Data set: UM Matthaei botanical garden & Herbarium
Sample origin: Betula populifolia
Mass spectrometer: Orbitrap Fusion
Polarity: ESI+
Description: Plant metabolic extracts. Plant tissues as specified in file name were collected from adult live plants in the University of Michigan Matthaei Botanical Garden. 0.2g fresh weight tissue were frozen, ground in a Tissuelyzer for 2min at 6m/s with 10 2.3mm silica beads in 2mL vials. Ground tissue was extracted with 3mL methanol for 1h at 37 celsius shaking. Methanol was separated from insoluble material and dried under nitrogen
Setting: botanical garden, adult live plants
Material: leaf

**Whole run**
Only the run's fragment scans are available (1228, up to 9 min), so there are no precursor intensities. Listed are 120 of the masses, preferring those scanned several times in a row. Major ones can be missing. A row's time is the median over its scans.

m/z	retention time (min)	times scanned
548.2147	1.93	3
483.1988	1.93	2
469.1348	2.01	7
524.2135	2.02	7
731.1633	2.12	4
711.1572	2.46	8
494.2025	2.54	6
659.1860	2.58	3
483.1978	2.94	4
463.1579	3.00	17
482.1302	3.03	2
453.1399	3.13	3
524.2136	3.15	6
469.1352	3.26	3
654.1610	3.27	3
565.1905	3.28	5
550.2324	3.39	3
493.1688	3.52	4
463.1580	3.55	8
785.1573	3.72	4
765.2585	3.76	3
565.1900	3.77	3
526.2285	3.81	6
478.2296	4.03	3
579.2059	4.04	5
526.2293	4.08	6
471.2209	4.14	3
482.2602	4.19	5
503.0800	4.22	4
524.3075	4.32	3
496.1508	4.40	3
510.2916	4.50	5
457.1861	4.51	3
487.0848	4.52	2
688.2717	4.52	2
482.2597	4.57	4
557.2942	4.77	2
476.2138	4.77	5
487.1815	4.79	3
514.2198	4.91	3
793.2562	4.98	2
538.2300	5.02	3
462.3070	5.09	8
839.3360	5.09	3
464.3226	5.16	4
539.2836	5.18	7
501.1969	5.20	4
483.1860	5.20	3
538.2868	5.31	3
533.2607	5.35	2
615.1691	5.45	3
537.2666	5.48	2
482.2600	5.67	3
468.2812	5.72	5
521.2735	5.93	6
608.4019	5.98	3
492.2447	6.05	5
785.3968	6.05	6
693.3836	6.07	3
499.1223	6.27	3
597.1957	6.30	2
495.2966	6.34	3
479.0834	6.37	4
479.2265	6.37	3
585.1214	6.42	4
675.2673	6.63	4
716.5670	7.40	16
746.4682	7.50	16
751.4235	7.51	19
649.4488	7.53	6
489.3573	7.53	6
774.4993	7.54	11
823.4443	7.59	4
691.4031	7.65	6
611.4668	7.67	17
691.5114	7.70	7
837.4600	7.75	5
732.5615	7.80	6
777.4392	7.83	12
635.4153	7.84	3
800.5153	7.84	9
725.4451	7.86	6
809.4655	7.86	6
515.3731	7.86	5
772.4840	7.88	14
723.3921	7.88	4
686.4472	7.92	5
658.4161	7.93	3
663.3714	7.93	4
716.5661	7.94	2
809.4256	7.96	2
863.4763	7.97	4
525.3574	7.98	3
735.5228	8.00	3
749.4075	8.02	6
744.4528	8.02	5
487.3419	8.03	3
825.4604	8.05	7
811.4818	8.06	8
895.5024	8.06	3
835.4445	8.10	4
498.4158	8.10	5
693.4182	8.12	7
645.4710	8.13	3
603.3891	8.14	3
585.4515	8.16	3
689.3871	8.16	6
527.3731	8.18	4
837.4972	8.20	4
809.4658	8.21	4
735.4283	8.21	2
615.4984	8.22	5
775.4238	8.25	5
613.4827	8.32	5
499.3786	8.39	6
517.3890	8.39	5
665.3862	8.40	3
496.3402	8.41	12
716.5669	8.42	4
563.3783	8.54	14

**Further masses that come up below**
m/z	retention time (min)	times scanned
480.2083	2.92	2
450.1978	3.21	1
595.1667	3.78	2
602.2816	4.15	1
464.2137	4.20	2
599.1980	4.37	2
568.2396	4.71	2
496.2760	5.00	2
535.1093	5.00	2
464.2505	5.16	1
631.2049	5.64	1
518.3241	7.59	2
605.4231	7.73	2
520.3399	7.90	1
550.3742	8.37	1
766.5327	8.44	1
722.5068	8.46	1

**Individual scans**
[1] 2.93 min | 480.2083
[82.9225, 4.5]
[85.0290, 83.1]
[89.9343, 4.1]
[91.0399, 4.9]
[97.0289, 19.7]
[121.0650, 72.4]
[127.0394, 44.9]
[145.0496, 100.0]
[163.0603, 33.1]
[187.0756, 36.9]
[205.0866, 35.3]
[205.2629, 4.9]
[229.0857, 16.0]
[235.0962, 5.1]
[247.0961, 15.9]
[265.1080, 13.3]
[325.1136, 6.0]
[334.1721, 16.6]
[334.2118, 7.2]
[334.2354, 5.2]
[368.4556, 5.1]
Tentatively OCC1OC(OCCc2ccc(OC3OC(CO)C(O)C(O)C3O)cc2)C(O)C(O)C1O or a related isomer (C20H30O12, [M+NH4]+). Confidence 0.50.
Peak assignments: 325.1136 C12H21O10+; 247.0961 C14H15O4+; 235.0962 C13H15O4+; 229.0857 C14H13O3+; 205.0866 C12H13O3+; 187.0756 C12H11O2+; 163.0603 C6H11O5+; 145.0496 C6H9O4+; 127.0394 C6H7O3+; 121.0650 C8H9O+; 97.0289 C5H5O2+; 91.0399 C3H7O3+; 85.0290 C4H5O2+

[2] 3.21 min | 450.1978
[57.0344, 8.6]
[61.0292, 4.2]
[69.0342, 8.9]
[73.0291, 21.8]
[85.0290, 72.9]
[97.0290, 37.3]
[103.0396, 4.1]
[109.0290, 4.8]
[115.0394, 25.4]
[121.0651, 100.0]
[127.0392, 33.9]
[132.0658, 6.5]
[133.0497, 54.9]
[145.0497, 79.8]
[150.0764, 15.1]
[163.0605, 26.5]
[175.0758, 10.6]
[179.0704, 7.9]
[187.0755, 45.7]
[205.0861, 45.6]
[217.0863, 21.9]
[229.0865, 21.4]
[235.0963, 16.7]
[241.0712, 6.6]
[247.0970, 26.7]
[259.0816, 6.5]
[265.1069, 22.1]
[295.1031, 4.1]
Tentatively OCC1OC(OCCc2ccc(O)cc2)C(OC2OCC(O)C(O)C2O)C(O)C1O or a related isomer (C19H28O11, [M+NH4]+). Confidence 0.52. Likely class: Organooxygen compounds.
Peak assignments: 295.1031 C11H19O9+; 259.0816 C11H15O7+; 247.0970 C14H15O4+; 241.0712 C11H13O6+; 235.0963 C13H15O4+; 229.0865 C14H13O3+; 217.0863 C13H13O3+; 205.0861 C12H13O3+; 187.0755 C12H11O2+; 179.0704 C10H11O3+; 175.0758 C11H11O2+; 163.0605 C6H11O5+; 150.0764 C5H12NO4+; 145.0497 C6H9O4+; 133.0497 C5H9O4+; 127.0392 C6H7O3+; 121.0651 C8H9O+; 115.0394 C5H7O3+; 109.0290 C6H5O2+; 103.0396 C4H7O3+; 97.0290 C5H5O2+; 85.0290 C4H5O2+; 73.0291 C3H5O2+; 69.0342 C4H5O+; 61.0292 C2H5O2+; 57.0344 C3H5O+
Candidates for C19H28O11 [M+NH4]+, with the chance of each: OCC1OC(OCCc2ccc(O)cc2)C(OC2OCC(O)C(O)C2O)C(O)C1O 29%; OCCc1ccc(OC2OC(COC3OCC(O)C(O)C3O)C(O)C(O)C2O)cc1 9%; Oc1ccc(CCOC2OC(COC3OCC(O)C(O)C3O)C(O)C(O)C2O)cc1 8%; Darendoside A, OCC1OC(OCCc2ccc(O)cc2)C(OC2OCC(O)(CO)C2O)C(O)C1O 3%; not listed 51%

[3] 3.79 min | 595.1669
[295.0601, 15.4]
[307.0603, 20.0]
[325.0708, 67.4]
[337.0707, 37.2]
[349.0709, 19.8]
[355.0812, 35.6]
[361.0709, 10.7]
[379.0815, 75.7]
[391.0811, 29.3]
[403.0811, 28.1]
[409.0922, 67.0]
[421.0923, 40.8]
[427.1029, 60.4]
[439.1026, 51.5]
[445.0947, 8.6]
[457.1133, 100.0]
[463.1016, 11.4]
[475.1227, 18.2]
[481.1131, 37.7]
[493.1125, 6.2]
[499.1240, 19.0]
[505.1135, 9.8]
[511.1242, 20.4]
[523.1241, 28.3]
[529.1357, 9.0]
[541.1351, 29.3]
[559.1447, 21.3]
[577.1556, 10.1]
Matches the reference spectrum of Vicenin 2. Formula C27H30O15, ion [M+H]+, structure O=c1cc(-c2ccc(O)cc2)oc2c(C3OC(CO)C(O)C(O)C3O)c(O)c(C3OC(CO)C(O)C(O)C3O)c(O)c12. Class: Flavonoids.
Peak assignments: 559.1447 C27H27O13+; 541.1351 C27H25O12+; 523.1241 C27H23O11+; 511.1242 C26H23O11+; 505.1135 C27H21O10+; 499.1240 C25H23O11+; 493.1125 C26H21O10+; 481.1131 C25H21O10+; 463.1016 C25H19O9+; 457.1133 C23H21O10+; 445.0947 C25H17O8+; 427.1029 C22H19O9+; 355.0812 C19H15O7+; 337.0707 C19H13O6+; 325.0708 C18H13O6+; 307.0603 C18H11O5+; 295.0601 C17H11O5+

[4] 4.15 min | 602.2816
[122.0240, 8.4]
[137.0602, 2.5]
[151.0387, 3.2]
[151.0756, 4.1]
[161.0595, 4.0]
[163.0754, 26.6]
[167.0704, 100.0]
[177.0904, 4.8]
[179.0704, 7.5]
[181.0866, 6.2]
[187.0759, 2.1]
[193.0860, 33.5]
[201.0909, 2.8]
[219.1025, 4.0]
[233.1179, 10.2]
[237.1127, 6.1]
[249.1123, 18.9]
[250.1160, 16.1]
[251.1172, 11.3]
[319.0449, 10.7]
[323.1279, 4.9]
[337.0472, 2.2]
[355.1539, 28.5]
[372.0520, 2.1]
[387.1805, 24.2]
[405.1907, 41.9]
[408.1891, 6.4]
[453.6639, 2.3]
Tentatively COc1cc(CC(CO)C(COC2OC(CO)C(O)C(O)C2O)Cc2cc(OC)c(O)c(OC)c2)cc(OC)c1O or a related isomer (C28H40O13, [M+NH4]+). Confidence 0.51. Likely class: Lignan glycosides.
Peak assignments: 408.1891 C17H30NO10+; 405.1907 C22H29O7+; 323.1279 C20H19O4+; 319.0449 C15H11O8+; 249.1123 C14H17O4+; 237.1127 C13H17O4+; 233.1179 C14H17O3+; 219.1025 C13H15O3+; 193.0860 C11H13O3+; 181.0866 C10H13O3+; 179.0704 C10H11O3+; 177.0904 C11H13O2+; 167.0704 C9H11O3+; 163.0754 C10H11O2+; 151.0756 C9H11O2+
Candidates for C28H40O13 [M+NH4]+, with the chance of each: COc1cc(CC(CO)C(COC2OC(CO)C(O)C(O)C2O)Cc2cc(OC)c(O)c(OC)c2)cc(OC)c1O 23%; COCC(Cc1cc(OC)c(O)c(OC)c1)C(COC1OC(CO)C(O)C(O)C1O)Cc1cc(O)c(O)c(OC)c1 4%; COc1cc(CC(CO)C(CO)Cc2cc(OC)c(OC3OC(CO)C(O)C(O)C3O)c(OC)c2)cc(OC)c1O 3%; not listed 70%

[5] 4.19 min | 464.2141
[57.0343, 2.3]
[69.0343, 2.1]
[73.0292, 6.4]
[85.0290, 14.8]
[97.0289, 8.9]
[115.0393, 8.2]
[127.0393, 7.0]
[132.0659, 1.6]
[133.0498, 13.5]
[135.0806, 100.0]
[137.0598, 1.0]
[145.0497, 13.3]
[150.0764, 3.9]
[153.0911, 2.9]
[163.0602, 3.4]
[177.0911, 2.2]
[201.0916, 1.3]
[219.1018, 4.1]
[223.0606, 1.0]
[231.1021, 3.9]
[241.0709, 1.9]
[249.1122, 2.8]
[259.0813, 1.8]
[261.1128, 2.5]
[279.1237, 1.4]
Tentatively COc1ccc(CCOC2OC(COC3OC(CO)C(O)C3O)C(O)C(O)C2O)cc1 or a related isomer (C20H30O11, [M+NH4]+). Confidence 0.51. Likely class: Organooxygen compounds.
Peak assignments: 219.1018 C13H15O3+; 145.0497 C6H9O4+; 135.0806 C9H11O+; 133.0498 C5H9O4+; 127.0393 C6H7O3+; 115.0393 C5H7O3+; 97.0289 C5H5O2+; 85.0290 C4H5O2+; 73.0292 C3H5O2+
Candidates for C20H30O11 [M+NH4]+, with the chance of each: COc1ccc(CCOC2OC(COC3OC(CO)C(O)C3O)C(O)C(O)C2O)cc1 36%; COc1ccc(CCOC2OC(COC3OCC(O)C(O)C3O)C(O)C(O)C2O)cc1 4%; not listed 60%

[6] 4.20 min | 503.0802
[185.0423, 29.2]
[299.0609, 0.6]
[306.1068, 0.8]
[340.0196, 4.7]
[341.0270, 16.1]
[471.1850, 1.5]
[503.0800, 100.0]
Tentatively Myricetin-3-O-galactoside, O=c1c(OC2OC(CO)C(O)C(O)C2O)c(-c2cc(O)c(O)c(O)c2)oc2cc(O)cc(O)c12 or a related isomer (C21H20O13, [M+Na]+). Confidence 0.65. Likely class: Flavonoids.
Peak assignments: 503.0800 precursor; 341.0270 C15H10NaO8+; 340.0196 C15H9NaO8+•; 185.0423 C6H10NaO5+

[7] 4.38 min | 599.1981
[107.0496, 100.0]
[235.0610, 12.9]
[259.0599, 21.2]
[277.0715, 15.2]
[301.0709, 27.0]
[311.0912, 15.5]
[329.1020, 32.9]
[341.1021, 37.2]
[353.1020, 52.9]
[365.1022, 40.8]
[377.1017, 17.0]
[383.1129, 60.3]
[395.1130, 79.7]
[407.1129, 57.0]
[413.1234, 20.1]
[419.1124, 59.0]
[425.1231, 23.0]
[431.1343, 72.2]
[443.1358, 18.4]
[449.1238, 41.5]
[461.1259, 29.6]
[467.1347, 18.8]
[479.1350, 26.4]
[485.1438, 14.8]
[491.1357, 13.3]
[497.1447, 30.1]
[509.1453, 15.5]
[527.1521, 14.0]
Likely Phloretin + C-Hex, C-Hex, O=C(CCc1ccc(O)cc1)c1c(O)c(C2OC(CO)C(O)C(O)C2O)c(O)c(C2OC(CO)C(O)C(O)C2O)c1O (C27H34O15, [M+H]+). Confidence 0.75. Likely class: Linear 1,3-diarylpropanoids.
Peak assignments: 509.1453 C27H25O10+; 497.1447 C26H25O10+; 485.1438 C25H25O10+; 479.1350 C26H23O9+; 467.1347 C25H23O9+; 449.1238 C25H21O8+; 431.1343 C22H23O9+; 419.1124 C24H19O7+; 341.1021 C19H17O6+; 329.1020 C18H17O6+; 311.0912 C18H15O5+; 301.0709 C16H13O6+; 277.0715 C14H13O6+; 259.0599 C14H11O5+; 235.0610 C12H11O5+; 107.0496 C7H7O+ hydroxybenzyl
Candidates for C27H34O15 [M+H]+, with the chance of each: Phloretin + C-Hex, C-Hex, O=C(CCc1ccc(O)cc1)c1c(O)c(C2OC(CO)C(O)C(O)C2O)c(O)c(C2OC(CO)C(O)C(O)C2O)c1O 75%; O=C(CCc1cc(C2OC(CO)C(O)C(O)C2O)c(O)c(C2OC(CO)C(O)C(O)C2O)c1)c1c(O)cc(O)cc1O 4%; not listed 21%

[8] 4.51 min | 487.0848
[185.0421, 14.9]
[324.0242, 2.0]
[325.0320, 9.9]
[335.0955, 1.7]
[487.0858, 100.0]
Tentatively Hyperoside, O=c1c(OC2OC(CO)C(O)C(O)C2O)c(-c2ccc(O)c(O)c2)oc2cc(O)cc(O)c12 or a related isomer (C21H20O12, [M+Na]+). Confidence 0.65. Likely class: Flavonoids.
Peak assignments: 487.0858 precursor; 325.0320 C15H10NaO7+; 324.0242 C15H9NaO7+•; 185.0421 C6H10NaO5+

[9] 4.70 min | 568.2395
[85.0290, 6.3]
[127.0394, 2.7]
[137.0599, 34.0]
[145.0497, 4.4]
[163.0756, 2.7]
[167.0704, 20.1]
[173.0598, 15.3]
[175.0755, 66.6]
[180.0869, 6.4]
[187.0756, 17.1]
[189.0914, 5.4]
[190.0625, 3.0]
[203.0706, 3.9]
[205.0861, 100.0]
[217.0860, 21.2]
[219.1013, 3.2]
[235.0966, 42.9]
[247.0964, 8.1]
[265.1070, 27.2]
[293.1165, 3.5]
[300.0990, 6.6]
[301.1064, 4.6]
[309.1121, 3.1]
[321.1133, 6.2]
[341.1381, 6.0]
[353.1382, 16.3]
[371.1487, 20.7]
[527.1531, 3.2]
Tentatively Isoeucommin A, COc1cc(C2OCC3C(c4cc(OC)c(O)c(OC)c4)OCC23)ccc1OC1OC(CO)C(O)C(O)C1O or a related isomer (C27H34O12, [M+NH4]+). Confidence 0.52. Likely class: Lignan glycosides.
Peak assignments: 371.1487 C21H23O6+; 341.1381 C20H21O5+; 301.1064 C17H17O5+; 265.1070 C14H17O5+; 247.0964 C14H15O4+; 235.0966 C13H15O4+; 217.0860 C13H13O3+; 205.0861 C12H13O3+; 189.0914 C12H13O2+; 187.0756 C12H11O2+; 180.0869 C6H14NO5+; 175.0755 C11H11O2+; 173.0598 C11H9O2+; 167.0704 C9H11O3+; 145.0497 C6H9O4+; 137.0599 C8H9O2+; 85.0290 C4H5O2+
Candidates for C27H34O12 [M+NH4]+, with the chance of each: Isoeucommin A, COc1cc(C2OCC3C(c4cc(OC)c(O)c(OC)c4)OCC23)ccc1OC1OC(CO)C(O)C(O)C1O 26%; Eucommin A, COc1cc(C2OCC3C(c4cc(OC)c(OC5OC(CO)C(O)C(O)C5O)c(OC)c4)OCC23)ccc1O 11%; not listed 63%

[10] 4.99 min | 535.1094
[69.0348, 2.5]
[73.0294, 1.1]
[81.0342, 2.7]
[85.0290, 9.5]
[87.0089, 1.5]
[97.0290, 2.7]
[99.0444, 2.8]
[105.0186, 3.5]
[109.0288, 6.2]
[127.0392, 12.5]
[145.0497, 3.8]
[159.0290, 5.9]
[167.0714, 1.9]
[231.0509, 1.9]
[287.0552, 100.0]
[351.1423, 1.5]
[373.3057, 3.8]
Likely UNII-Y21Y84KXUM, O=C(O)CC(=O)OCC1OC(Oc2c(-c3ccc(O)cc3)oc3cc(O)cc(O)c3c2=O)C(O)C(O)C1O or a close isomer (C24H22O14, [M+H]+). Confidence 0.76. Likely class: Flavonoids.
Peak assignments: 287.0552 C15H11O6+; 159.0290 C6H7O5+; 127.0392 C6H7O3+; 109.0288 C6H5O2+; 85.0290 C4H5O2+

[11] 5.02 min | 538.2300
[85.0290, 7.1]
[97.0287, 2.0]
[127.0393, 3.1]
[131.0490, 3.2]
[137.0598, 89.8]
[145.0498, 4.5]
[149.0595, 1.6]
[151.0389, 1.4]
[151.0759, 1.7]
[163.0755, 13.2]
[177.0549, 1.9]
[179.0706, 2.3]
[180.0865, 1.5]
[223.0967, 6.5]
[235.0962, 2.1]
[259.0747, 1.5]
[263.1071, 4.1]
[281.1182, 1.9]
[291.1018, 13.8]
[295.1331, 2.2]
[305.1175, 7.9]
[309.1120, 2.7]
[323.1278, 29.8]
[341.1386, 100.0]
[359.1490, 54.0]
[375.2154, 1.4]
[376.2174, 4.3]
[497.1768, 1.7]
Tentatively Matairesinoside, COc1cc(CC2COC(=O)C2Cc2ccc(OC3OC(CO)C(O)C(O)C3O)c(OC)c2)ccc1O or a related isomer (C26H32O11, [M+NH4]+). Confidence 0.53. Likely class: Lignan glycosides.
Peak assignments: 359.1490 C20H23O6+; 341.1386 C20H21O5+; 291.1018 C19H15O3+; 263.1071 C18H15O2+; 223.0967 C12H15O4+; 163.0755 C10H11O2+; 145.0498 C6H9O4+; 137.0598 C8H9O2+; 85.0290 C4H5O2+

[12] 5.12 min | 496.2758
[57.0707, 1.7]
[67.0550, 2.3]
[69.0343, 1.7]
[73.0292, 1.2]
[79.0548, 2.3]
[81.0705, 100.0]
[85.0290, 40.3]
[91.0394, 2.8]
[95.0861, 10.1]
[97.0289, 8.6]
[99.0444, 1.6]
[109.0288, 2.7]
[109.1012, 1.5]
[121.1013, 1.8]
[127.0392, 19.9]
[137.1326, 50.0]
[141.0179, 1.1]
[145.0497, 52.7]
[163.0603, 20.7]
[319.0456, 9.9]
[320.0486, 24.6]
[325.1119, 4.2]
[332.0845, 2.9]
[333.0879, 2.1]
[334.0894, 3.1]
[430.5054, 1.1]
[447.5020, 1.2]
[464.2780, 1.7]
Tentatively Jasminoside N, CC(C)=CCCC(C)=CCOC1OC(COC2OC(CO)C(O)C(O)C2O)C(O)C(O)C1O or a related isomer (C22H38O11, [M+NH4]+). Confidence 0.51. Likely class: Prenol lipids.
Peak assignments: 163.0603 C6H11O5+; 145.0497 C6H9O4+; 137.1326 C10H17+; 127.0392 C6H7O3+; 97.0289 C5H5O2+; 95.0861 C7H11+; 85.0290 C4H5O2+; 81.0705 C6H9+
Candidates for C22H38O11 [M+NH4]+, with the chance of each: Jasminoside N, CC(C)=CCCC(C)=CCOC1OC(COC2OC(CO)C(O)C(O)C2O)C(O)C(O)C1O 12%; C=CC(C)(CCC=C(C)C)OC1OC(CO)C(OC2OC(CO)C(O)C(O)C2O)C(O)C1O 9%; CC(C)=CCCC(C)=CCOC1OC(CO)C(OC2OC(CO)C(O)C(O)C2O)C(O)C1O 6%; C=CC(C)(CCC=C(C)C)OC1OC(COC2OC(CO)C(O)C(O)C2O)C(O)C(O)C1O (in silico) 3%; not listed 70%

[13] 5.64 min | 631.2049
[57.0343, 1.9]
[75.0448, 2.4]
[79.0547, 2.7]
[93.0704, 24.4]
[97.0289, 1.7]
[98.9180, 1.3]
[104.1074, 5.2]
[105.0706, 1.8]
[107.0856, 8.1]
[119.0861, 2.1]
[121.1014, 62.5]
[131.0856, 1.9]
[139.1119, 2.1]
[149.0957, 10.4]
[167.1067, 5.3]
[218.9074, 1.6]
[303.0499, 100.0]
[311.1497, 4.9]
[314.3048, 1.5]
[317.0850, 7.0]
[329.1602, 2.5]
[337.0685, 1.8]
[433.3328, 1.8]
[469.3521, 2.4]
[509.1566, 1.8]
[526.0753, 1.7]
Tentatively Cypellogin A, CC(C)(O)C1CC=C(C(=O)OCC2OC(Oc3c(-c4ccc(O)c(O)c4)oc4cc(O)cc(O)c4c3=O)C(O)C(O)C2O)CC1 or a related isomer (C31H34O14, [M+H]+). Confidence 0.52. Likely class: Flavonoids.
Peak assignments: 311.1497 C16H23O6+; 303.0499 C15H11O7+; 167.1067 C10H15O2+; 149.0957 C10H13O+; 121.1014 C9H13+; 107.0856 C8H11+; 93.0704 C7H9+
Candidates for C31H34O14 [M+H]+, with the chance of each: Cypellogin A, CC(C)(O)C1CC=C(C(=O)OCC2OC(Oc3c(-c4ccc(O)c(O)c4)oc4cc(O)cc(O)c4c3=O)C(O)C(O)C2O)CC1 14%; C=CC(C)(O)CCC=C(C)C(=O)OCC1OC(Oc2c(-c3ccc(O)c(O)c3)oc3cc(O)cc(O)c3c2=O)C(O)C(O)C1O (in silico) 5%; not listed 81%

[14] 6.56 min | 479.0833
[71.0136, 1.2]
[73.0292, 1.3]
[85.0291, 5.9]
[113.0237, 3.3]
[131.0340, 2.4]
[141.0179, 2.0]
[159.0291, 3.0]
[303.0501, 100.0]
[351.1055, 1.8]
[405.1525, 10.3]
C21H18O13, seen as [M+H]+. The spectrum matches Quercetin-3-O-glucuronide, O=C(O)C1OC(Oc2c(-c3ccc(O)c(O)c3)oc3cc(O)cc(O)c3c2=O)C(O)C(O)C1O (MSI level 2). Stereochemistry is not determined. Class: Phenylpropanoids and polyketides / Flavonoids.
Peak assignments: 303.0501 C15H11O7+; 159.0291 C6H7O5+; 141.0179 C6H5O4+; 131.0340 C5H7O4+; 113.0237 C5H5O3+; 85.0291 C4H5O2+; 73.0292 C3H5O2+; 71.0136 C3H3O2+

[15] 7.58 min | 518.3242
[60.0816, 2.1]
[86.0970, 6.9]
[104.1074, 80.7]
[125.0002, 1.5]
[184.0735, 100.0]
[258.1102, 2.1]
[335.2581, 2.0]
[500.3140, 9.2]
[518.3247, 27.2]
[M+H]+ of LPC 18:3, C26H48NO7P (rule-based lipid annotation).
Peak assignments: 518.3247 precursor; 500.3140 C26H47NO6P+; 184.0735 C5H15NO4P+; 104.1074 C5H14NO+; 86.0970 C5H12N+

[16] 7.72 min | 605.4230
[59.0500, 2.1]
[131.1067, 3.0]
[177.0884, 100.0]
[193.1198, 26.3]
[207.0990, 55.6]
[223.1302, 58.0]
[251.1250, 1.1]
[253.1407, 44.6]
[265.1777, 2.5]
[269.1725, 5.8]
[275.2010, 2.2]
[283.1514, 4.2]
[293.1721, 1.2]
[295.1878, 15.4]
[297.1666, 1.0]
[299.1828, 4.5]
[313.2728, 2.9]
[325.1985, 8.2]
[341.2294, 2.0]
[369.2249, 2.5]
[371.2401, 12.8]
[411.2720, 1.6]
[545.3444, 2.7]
Tentatively Polidocanol, CCCCCCCCCCCCOCCOCCOCCOCCOCCOCCOCCOCCOCCO or a related isomer (C30H62O10, [M+Na]+). This ion alone may not settle the call. Confidence 0.65.
Peak assignments: 371.2401 C18H36NaO6+; 299.1828 C14H28NaO5+; 269.1725 C13H26NaO4+

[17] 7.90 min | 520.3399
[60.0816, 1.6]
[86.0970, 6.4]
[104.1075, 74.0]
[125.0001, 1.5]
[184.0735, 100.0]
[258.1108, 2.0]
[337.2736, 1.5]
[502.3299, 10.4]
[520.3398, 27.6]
LPC 18:2, C26H50NO7P, [M+H]+; lysophosphatidylcholine by its class-specific fragments.
Peak assignments: 520.3398 precursor; 502.3299 C26H49NO6P+; 184.0735 C5H15NO4P+; 104.1075 C5H14NO+; 86.0970 C5H12N+

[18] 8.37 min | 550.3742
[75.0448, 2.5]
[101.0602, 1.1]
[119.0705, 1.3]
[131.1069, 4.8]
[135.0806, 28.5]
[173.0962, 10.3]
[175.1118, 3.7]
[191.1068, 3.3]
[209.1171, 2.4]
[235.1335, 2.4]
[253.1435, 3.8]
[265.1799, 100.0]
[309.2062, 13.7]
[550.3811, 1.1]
[M+NH4]+ of C31H48O7; best candidate, uncertain: CCCCOCCOCC(O)COc1ccc(C(C)(C)c2ccc(OCC(O)COCCCC)cc2)cc1. Confidence 0.65. Likely class: Benzene and substituted derivatives.
Peak assignments: 550.3811 precursor; 309.2062 C18H29O4+; 265.1799 C16H25O3+; 173.0962 C12H13O+; 135.0806 C9H11O+; 131.1069 C7H15O2+
Candidates for C31H48O7 [M+NH4]+, with the chance of each: CCCCOCCOCC(O)COc1ccc(C(C)(C)c2ccc(OCC(O)COCCCC)cc2)cc1 65%; CC(C)COCCOCC(O)COc1ccc(C(C)(C)c2ccc(OCC(O)COCC(C)C)cc2)cc1 (in silico) 3%; not listed 32%

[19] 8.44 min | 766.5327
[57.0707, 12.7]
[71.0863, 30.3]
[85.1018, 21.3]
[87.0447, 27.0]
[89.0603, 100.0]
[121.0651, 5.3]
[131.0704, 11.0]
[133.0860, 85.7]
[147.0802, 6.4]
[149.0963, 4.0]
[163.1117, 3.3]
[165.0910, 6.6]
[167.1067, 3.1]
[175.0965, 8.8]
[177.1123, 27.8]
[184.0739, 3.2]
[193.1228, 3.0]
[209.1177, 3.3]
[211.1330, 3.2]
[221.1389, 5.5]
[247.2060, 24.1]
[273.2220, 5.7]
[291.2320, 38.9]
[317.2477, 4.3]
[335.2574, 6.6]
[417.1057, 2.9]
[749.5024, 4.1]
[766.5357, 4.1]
Tentatively CCCCCCCCCc1ccc(OCCOCCOCCOCCOCCOCCOCCOCCOCCOCCOCCOCCO)cc1 or a related isomer (C39H72O13, [M+NH4]+). Confidence 0.52.
Peak assignments: 766.5357 precursor; 749.5024 C39H73O13+; 335.2574 C21H35O3+; 317.2477 C21H33O2+; 291.2320 C19H31O2+; 273.2220 C19H29O+; 247.2060 C17H27O+; 221.1389 C10H21O5+; 177.1123 C8H17O4+; 175.0965 C8H15O4+; 165.0910 C10H13O2+; 149.0963 C10H13O+; 147.0802 C10H11O+; 133.0860 C6H13O3+; 131.0704 C6H11O3+; 121.0651 C8H9O+; 89.0603 C4H9O2+; 87.0447 C4H7O2+; 85.1018 C6H13+; 71.0863 C5H11+; 57.0707 C4H9+
Candidates for C39H72O13 [M+NH4]+, with the chance of each: CCCCCCCCCc1ccc(OCCOCCOCCOCCOCCOCCOCCOCCOCCOCCOCCOCCO)cc1 33%; CCCCCCC(C)(C)c1ccc(OCCOCCOCCOCCOCCOCCOCCOCCOCCOCCOCCOCCO)cc1 4%; not listed 63%

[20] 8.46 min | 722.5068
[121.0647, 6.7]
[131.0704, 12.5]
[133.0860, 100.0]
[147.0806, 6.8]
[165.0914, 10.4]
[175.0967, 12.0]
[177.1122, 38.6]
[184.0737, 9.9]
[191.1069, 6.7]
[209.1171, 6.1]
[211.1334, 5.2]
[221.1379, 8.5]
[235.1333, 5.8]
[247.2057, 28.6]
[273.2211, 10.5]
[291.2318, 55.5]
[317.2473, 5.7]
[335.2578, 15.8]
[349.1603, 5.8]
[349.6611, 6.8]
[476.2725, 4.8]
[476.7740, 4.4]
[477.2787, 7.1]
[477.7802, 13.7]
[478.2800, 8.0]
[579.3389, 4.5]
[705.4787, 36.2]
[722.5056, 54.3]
Tentatively CCCCCCCCCc1ccc(OCCOCCOCCOCCOCCOCCOCCOCCOCCOCCOCCO)cc1 or a related isomer (C37H68O12, [M+NH4]+). Confidence 0.52. Likely class: Phenol ethers.
Peak assignments: 722.5056 precursor; 705.4787 C37H69O12+; 579.3389 C28H51O12+; 476.2725 C19H42NO12+; 335.2578 C21H35O3+; 317.2473 C21H33O2+; 291.2318 C19H31O2+; 273.2211 C19H29O+; 247.2057 C17H27O+; 235.1333 C14H19O3+; 221.1379 C10H21O5+; 211.1334 C12H19O3+; 209.1171 C12H17O3+; 191.1069 C12H15O2+; 177.1122 C8H17O4+; 175.0967 C8H15O4+; 165.0914 C10H13O2+; 147.0806 C10H11O+; 133.0860 C6H13O3+; 131.0704 C6H11O3+; 121.0647 C8H9O+
Candidates for C37H68O12 [M+NH4]+, with the chance of each: CCCCCCCCCc1ccc(OCCOCCOCCOCCOCCOCCOCCOCCOCCOCCOCCO)cc1 39%; CCCCCCC(C)(C)c1ccc(OCCOCCOCCOCCOCCOCCOCCOCCOCCOCCOCCO)cc1 5%; CCC(C)CCC(CC)c1ccc(OCCOCCOCCOCCOCCOCCOCCOCCOCCOCCOCCO)cc1 5%; CCCCCC(C)(CC)c1ccc(OCCOCCOCCOCCOCCOCCOCCOCCOCCOCCOCCO)cc1 4%; not listed 47%

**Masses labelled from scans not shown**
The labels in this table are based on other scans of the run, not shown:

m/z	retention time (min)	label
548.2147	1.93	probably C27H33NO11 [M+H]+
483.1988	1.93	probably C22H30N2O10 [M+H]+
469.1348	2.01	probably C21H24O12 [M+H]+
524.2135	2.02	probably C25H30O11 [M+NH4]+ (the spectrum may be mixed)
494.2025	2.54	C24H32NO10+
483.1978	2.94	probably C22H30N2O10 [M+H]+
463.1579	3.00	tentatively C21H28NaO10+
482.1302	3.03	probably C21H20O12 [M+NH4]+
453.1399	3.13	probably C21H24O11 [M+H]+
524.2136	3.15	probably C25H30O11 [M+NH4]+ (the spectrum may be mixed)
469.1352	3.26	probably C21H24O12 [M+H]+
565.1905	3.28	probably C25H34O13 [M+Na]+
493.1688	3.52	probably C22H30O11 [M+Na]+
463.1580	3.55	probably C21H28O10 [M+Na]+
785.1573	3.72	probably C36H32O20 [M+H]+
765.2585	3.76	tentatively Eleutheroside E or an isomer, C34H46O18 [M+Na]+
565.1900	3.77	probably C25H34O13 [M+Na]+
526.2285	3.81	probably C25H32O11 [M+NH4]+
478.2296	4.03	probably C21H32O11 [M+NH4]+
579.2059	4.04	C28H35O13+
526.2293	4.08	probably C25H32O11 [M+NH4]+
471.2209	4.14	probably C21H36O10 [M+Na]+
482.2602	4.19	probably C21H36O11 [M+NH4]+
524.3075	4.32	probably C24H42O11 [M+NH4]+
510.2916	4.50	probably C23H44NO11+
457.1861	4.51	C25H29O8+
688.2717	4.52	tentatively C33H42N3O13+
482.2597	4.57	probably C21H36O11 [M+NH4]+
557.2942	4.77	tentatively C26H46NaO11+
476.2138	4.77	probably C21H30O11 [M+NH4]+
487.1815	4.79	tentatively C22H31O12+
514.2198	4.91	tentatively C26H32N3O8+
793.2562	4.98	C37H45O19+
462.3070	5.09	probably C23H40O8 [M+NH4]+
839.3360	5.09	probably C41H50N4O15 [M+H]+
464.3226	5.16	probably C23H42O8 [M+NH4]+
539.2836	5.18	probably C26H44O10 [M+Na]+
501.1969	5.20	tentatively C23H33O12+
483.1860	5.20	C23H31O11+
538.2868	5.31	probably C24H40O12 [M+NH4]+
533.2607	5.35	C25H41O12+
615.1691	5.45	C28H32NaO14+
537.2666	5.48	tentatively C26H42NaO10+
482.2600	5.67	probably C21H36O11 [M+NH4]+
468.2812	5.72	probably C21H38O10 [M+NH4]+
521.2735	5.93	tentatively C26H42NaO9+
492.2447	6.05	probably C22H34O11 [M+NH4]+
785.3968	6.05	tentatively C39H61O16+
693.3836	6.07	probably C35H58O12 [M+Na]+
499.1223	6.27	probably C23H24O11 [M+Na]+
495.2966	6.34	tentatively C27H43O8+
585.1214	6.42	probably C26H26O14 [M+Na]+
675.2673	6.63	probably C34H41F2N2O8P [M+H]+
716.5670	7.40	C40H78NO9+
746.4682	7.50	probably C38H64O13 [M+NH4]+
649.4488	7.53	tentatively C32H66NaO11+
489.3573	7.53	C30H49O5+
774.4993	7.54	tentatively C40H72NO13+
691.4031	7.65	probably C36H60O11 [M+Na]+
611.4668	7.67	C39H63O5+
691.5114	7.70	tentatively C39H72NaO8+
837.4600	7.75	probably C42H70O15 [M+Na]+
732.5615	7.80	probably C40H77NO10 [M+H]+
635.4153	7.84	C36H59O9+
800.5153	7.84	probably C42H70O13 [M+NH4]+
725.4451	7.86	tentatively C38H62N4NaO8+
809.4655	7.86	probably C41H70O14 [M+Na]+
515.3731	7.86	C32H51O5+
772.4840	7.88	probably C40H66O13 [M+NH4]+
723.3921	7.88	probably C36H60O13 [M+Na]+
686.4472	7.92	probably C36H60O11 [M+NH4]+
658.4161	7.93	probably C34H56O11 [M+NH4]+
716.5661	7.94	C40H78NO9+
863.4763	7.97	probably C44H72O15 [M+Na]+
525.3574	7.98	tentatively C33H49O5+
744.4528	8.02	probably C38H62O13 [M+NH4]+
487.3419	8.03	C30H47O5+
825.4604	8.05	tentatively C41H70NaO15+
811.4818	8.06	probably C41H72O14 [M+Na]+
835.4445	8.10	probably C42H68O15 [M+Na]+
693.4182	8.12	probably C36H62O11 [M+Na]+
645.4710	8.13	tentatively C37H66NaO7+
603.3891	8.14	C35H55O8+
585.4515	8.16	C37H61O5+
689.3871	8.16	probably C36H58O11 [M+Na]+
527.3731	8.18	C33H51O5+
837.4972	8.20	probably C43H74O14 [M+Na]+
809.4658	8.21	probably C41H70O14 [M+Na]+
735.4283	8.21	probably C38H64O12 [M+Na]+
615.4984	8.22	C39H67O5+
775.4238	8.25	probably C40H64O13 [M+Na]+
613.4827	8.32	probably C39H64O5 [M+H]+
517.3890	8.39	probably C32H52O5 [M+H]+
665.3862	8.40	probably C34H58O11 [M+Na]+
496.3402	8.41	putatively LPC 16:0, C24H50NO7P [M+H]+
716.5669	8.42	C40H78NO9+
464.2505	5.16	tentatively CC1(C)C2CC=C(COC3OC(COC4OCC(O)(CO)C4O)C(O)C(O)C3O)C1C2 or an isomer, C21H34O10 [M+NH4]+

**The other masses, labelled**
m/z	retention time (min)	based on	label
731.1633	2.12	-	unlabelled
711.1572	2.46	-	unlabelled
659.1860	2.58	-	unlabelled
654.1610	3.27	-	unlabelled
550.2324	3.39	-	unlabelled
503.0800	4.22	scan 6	tentatively Myricetin-3-O-galactoside or an isomer, C21H20O13 [M+Na]+
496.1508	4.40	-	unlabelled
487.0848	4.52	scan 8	tentatively Hyperoside or an isomer, C21H20O12 [M+Na]+
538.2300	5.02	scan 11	tentatively Matairesinoside or an isomer, C26H32O11 [M+NH4]+
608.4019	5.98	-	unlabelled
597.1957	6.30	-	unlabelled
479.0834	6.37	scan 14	putatively Quercetin-3-O-glucuronide or an isomer, C21H18O13 [M+H]+
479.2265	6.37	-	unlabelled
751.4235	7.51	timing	probably [M+Na]+ of the molecule that gives 746.4682 (C38H64O13)
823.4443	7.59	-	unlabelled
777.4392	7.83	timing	probably [M+Na]+ of the molecule that gives 772.4840 (C40H66O13)
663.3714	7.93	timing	probably [M+Na]+ of the molecule that gives 658.4161 (C34H56O11)
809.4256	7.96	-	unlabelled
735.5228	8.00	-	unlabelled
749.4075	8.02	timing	probably [M+Na]+ of the molecule that gives 744.4528 (C38H62O13)
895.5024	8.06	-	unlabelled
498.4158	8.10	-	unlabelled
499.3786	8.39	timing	probably [M+H-H2O]+ of the molecule that gives 517.3890 (C32H52O5)
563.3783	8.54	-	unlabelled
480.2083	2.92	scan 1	tentatively OCC1OC(OCCc2ccc(OC3OC(CO)C(O)C(O)C3O)cc2)C(O)C(O)C1O or an isomer, C20H30O12 [M+NH4]+
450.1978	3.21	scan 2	tentatively OCC1OC(OCCc2ccc(O)cc2)C(OC2OCC(O)C(O)C2O)C(O)C1O or an isomer, C19H28O11 [M+NH4]+
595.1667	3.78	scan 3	putatively Vicenin 2, C27H30O15 [M+H]+
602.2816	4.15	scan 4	tentatively COc1cc(CC(CO)C(COC2OC(CO)C(O)C(O)C2O)Cc2cc(OC)c(O)c(OC)c2)cc(OC)c1O or an isomer, C28H40O13 [M+NH4]+
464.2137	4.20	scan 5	tentatively COc1ccc(CCOC2OC(COC3OC(CO)C(O)C3O)C(O)C(O)C2O)cc1 or an isomer, C20H30O11 [M+NH4]+
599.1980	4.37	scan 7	likely Phloretin + C-Hex, C-Hex, C27H34O15 [M+H]+
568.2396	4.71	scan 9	tentatively Isoeucommin A or an isomer, C27H34O12 [M+NH4]+
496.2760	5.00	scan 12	tentatively Jasminoside N or an isomer, C22H38O11 [M+NH4]+
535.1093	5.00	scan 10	likely UNII-Y21Y84KXUM or an isomer, C24H22O14 [M+H]+
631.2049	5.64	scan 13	tentatively Cypellogin A or an isomer, C31H34O14 [M+H]+
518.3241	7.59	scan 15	LPC 18:3, C26H48NO7P [M+H]+
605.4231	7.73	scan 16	tentatively Polidocanol or an isomer, C30H62O10 [M+Na]+, usually a lab contaminant
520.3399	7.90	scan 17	LPC 18:2, C26H50NO7P [M+H]+
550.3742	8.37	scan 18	tentatively CCCCOCCOCC(O)COc1ccc(C(C)(C)c2ccc(OCC(O)COCCCC)cc2)cc1, C31H48O7 [M+NH4]+, usually a lab contaminant
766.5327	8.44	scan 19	tentatively CCCCCCCCCc1ccc(OCCOCCOCCOCCOCCOCCOCCOCCOCCOCCOCCOCCO)cc1 or an isomer, C39H72O13 [M+NH4]+, usually a lab contaminant
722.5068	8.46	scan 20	tentatively CCCCCCCCCc1ccc(OCCOCCOCCOCCOCCOCCOCCOCCOCCOCCOCCO)cc1 or an isomer, C37H68O12 [M+NH4]+, usually a lab contaminant

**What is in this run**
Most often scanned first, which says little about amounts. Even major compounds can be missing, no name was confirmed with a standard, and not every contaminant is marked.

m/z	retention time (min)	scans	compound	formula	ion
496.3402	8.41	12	putatively LPC 16:0	C24H50NO7P	[M+H]+
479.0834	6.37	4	putatively Quercetin-3-O-glucuronide or an isomer	C21H18O13	[M+H]+
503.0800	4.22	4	tentatively Myricetin-3-O-galactoside or an isomer	C21H20O13	[M+Na]+
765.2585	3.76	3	tentatively Eleutheroside E or an isomer	C34H46O18	[M+Na]+
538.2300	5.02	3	tentatively Matairesinoside or an isomer	C26H32O11	[M+NH4]+
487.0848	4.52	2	tentatively Hyperoside or an isomer	C21H20O12	[M+Na]+
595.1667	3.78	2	putatively Vicenin 2	C27H30O15	[M+H]+
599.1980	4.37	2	likely Phloretin + C-Hex, C-Hex	C27H34O15	[M+H]+
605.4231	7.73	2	tentatively Polidocanol or an isomer, usually a lab contaminant	C30H62O10	[M+Na]+
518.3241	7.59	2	LPC 18:3	C26H48NO7P	[M+H]+
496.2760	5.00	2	tentatively Jasminoside N or an isomer	C22H38O11	[M+NH4]+
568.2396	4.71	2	tentatively Isoeucommin A or an isomer	C27H34O12	[M+NH4]+
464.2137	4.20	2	tentatively COc1ccc(CCOC2OC(COC3OC(CO)C(O)C3O)C(O)C(O)C2O)cc1 or an isomer	C20H30O11	[M+NH4]+
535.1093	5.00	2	likely UNII-Y21Y84KXUM or an isomer	C24H22O14	[M+H]+
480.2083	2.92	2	tentatively OCC1OC(OCCc2ccc(OC3OC(CO)C(O)C(O)C3O)cc2)C(O)C(O)C1O or an isomer	C20H30O12	[M+NH4]+
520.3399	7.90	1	LPC 18:2	C26H50NO7P	[M+H]+
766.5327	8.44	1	tentatively CCCCCCCCCc1ccc(OCCOCCOCCOCCOCCOCCOCCOCCOCCOCCOCCOCCO)cc1 or an isomer, usually a lab contaminant	C39H72O13	[M+NH4]+
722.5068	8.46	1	tentatively CCCCCCCCCc1ccc(OCCOCCOCCOCCOCCOCCOCCOCCOCCOCCOCCO)cc1 or an isomer, usually a lab contaminant	C37H68O12	[M+NH4]+
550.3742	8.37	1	tentatively CCCCOCCOCC(O)COc1ccc(C(C)(C)c2ccc(OCC(O)COCCCC)cc2)cc1, usually a lab contaminant	C31H48O7	[M+NH4]+
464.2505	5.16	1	tentatively CC1(C)C2CC=C(COC3OC(COC4OCC(O)(CO)C4O)C(O)C(O)C3O)C1C2 or an isomer	C21H34O10	[M+NH4]+
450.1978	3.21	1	tentatively OCC1OC(OCCc2ccc(O)cc2)C(OC2OCC(O)C(O)C2O)C(O)C1O or an isomer	C19H28O11	[M+NH4]+
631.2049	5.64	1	tentatively Cypellogin A or an isomer	C31H34O14	[M+H]+
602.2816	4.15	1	tentatively COc1cc(CC(CO)C(COC2OC(CO)C(O)C(O)C2O)Cc2cc(OC)c(O)c(OC)c2)cc(OC)c1O or an isomer	C28H40O13	[M+NH4]+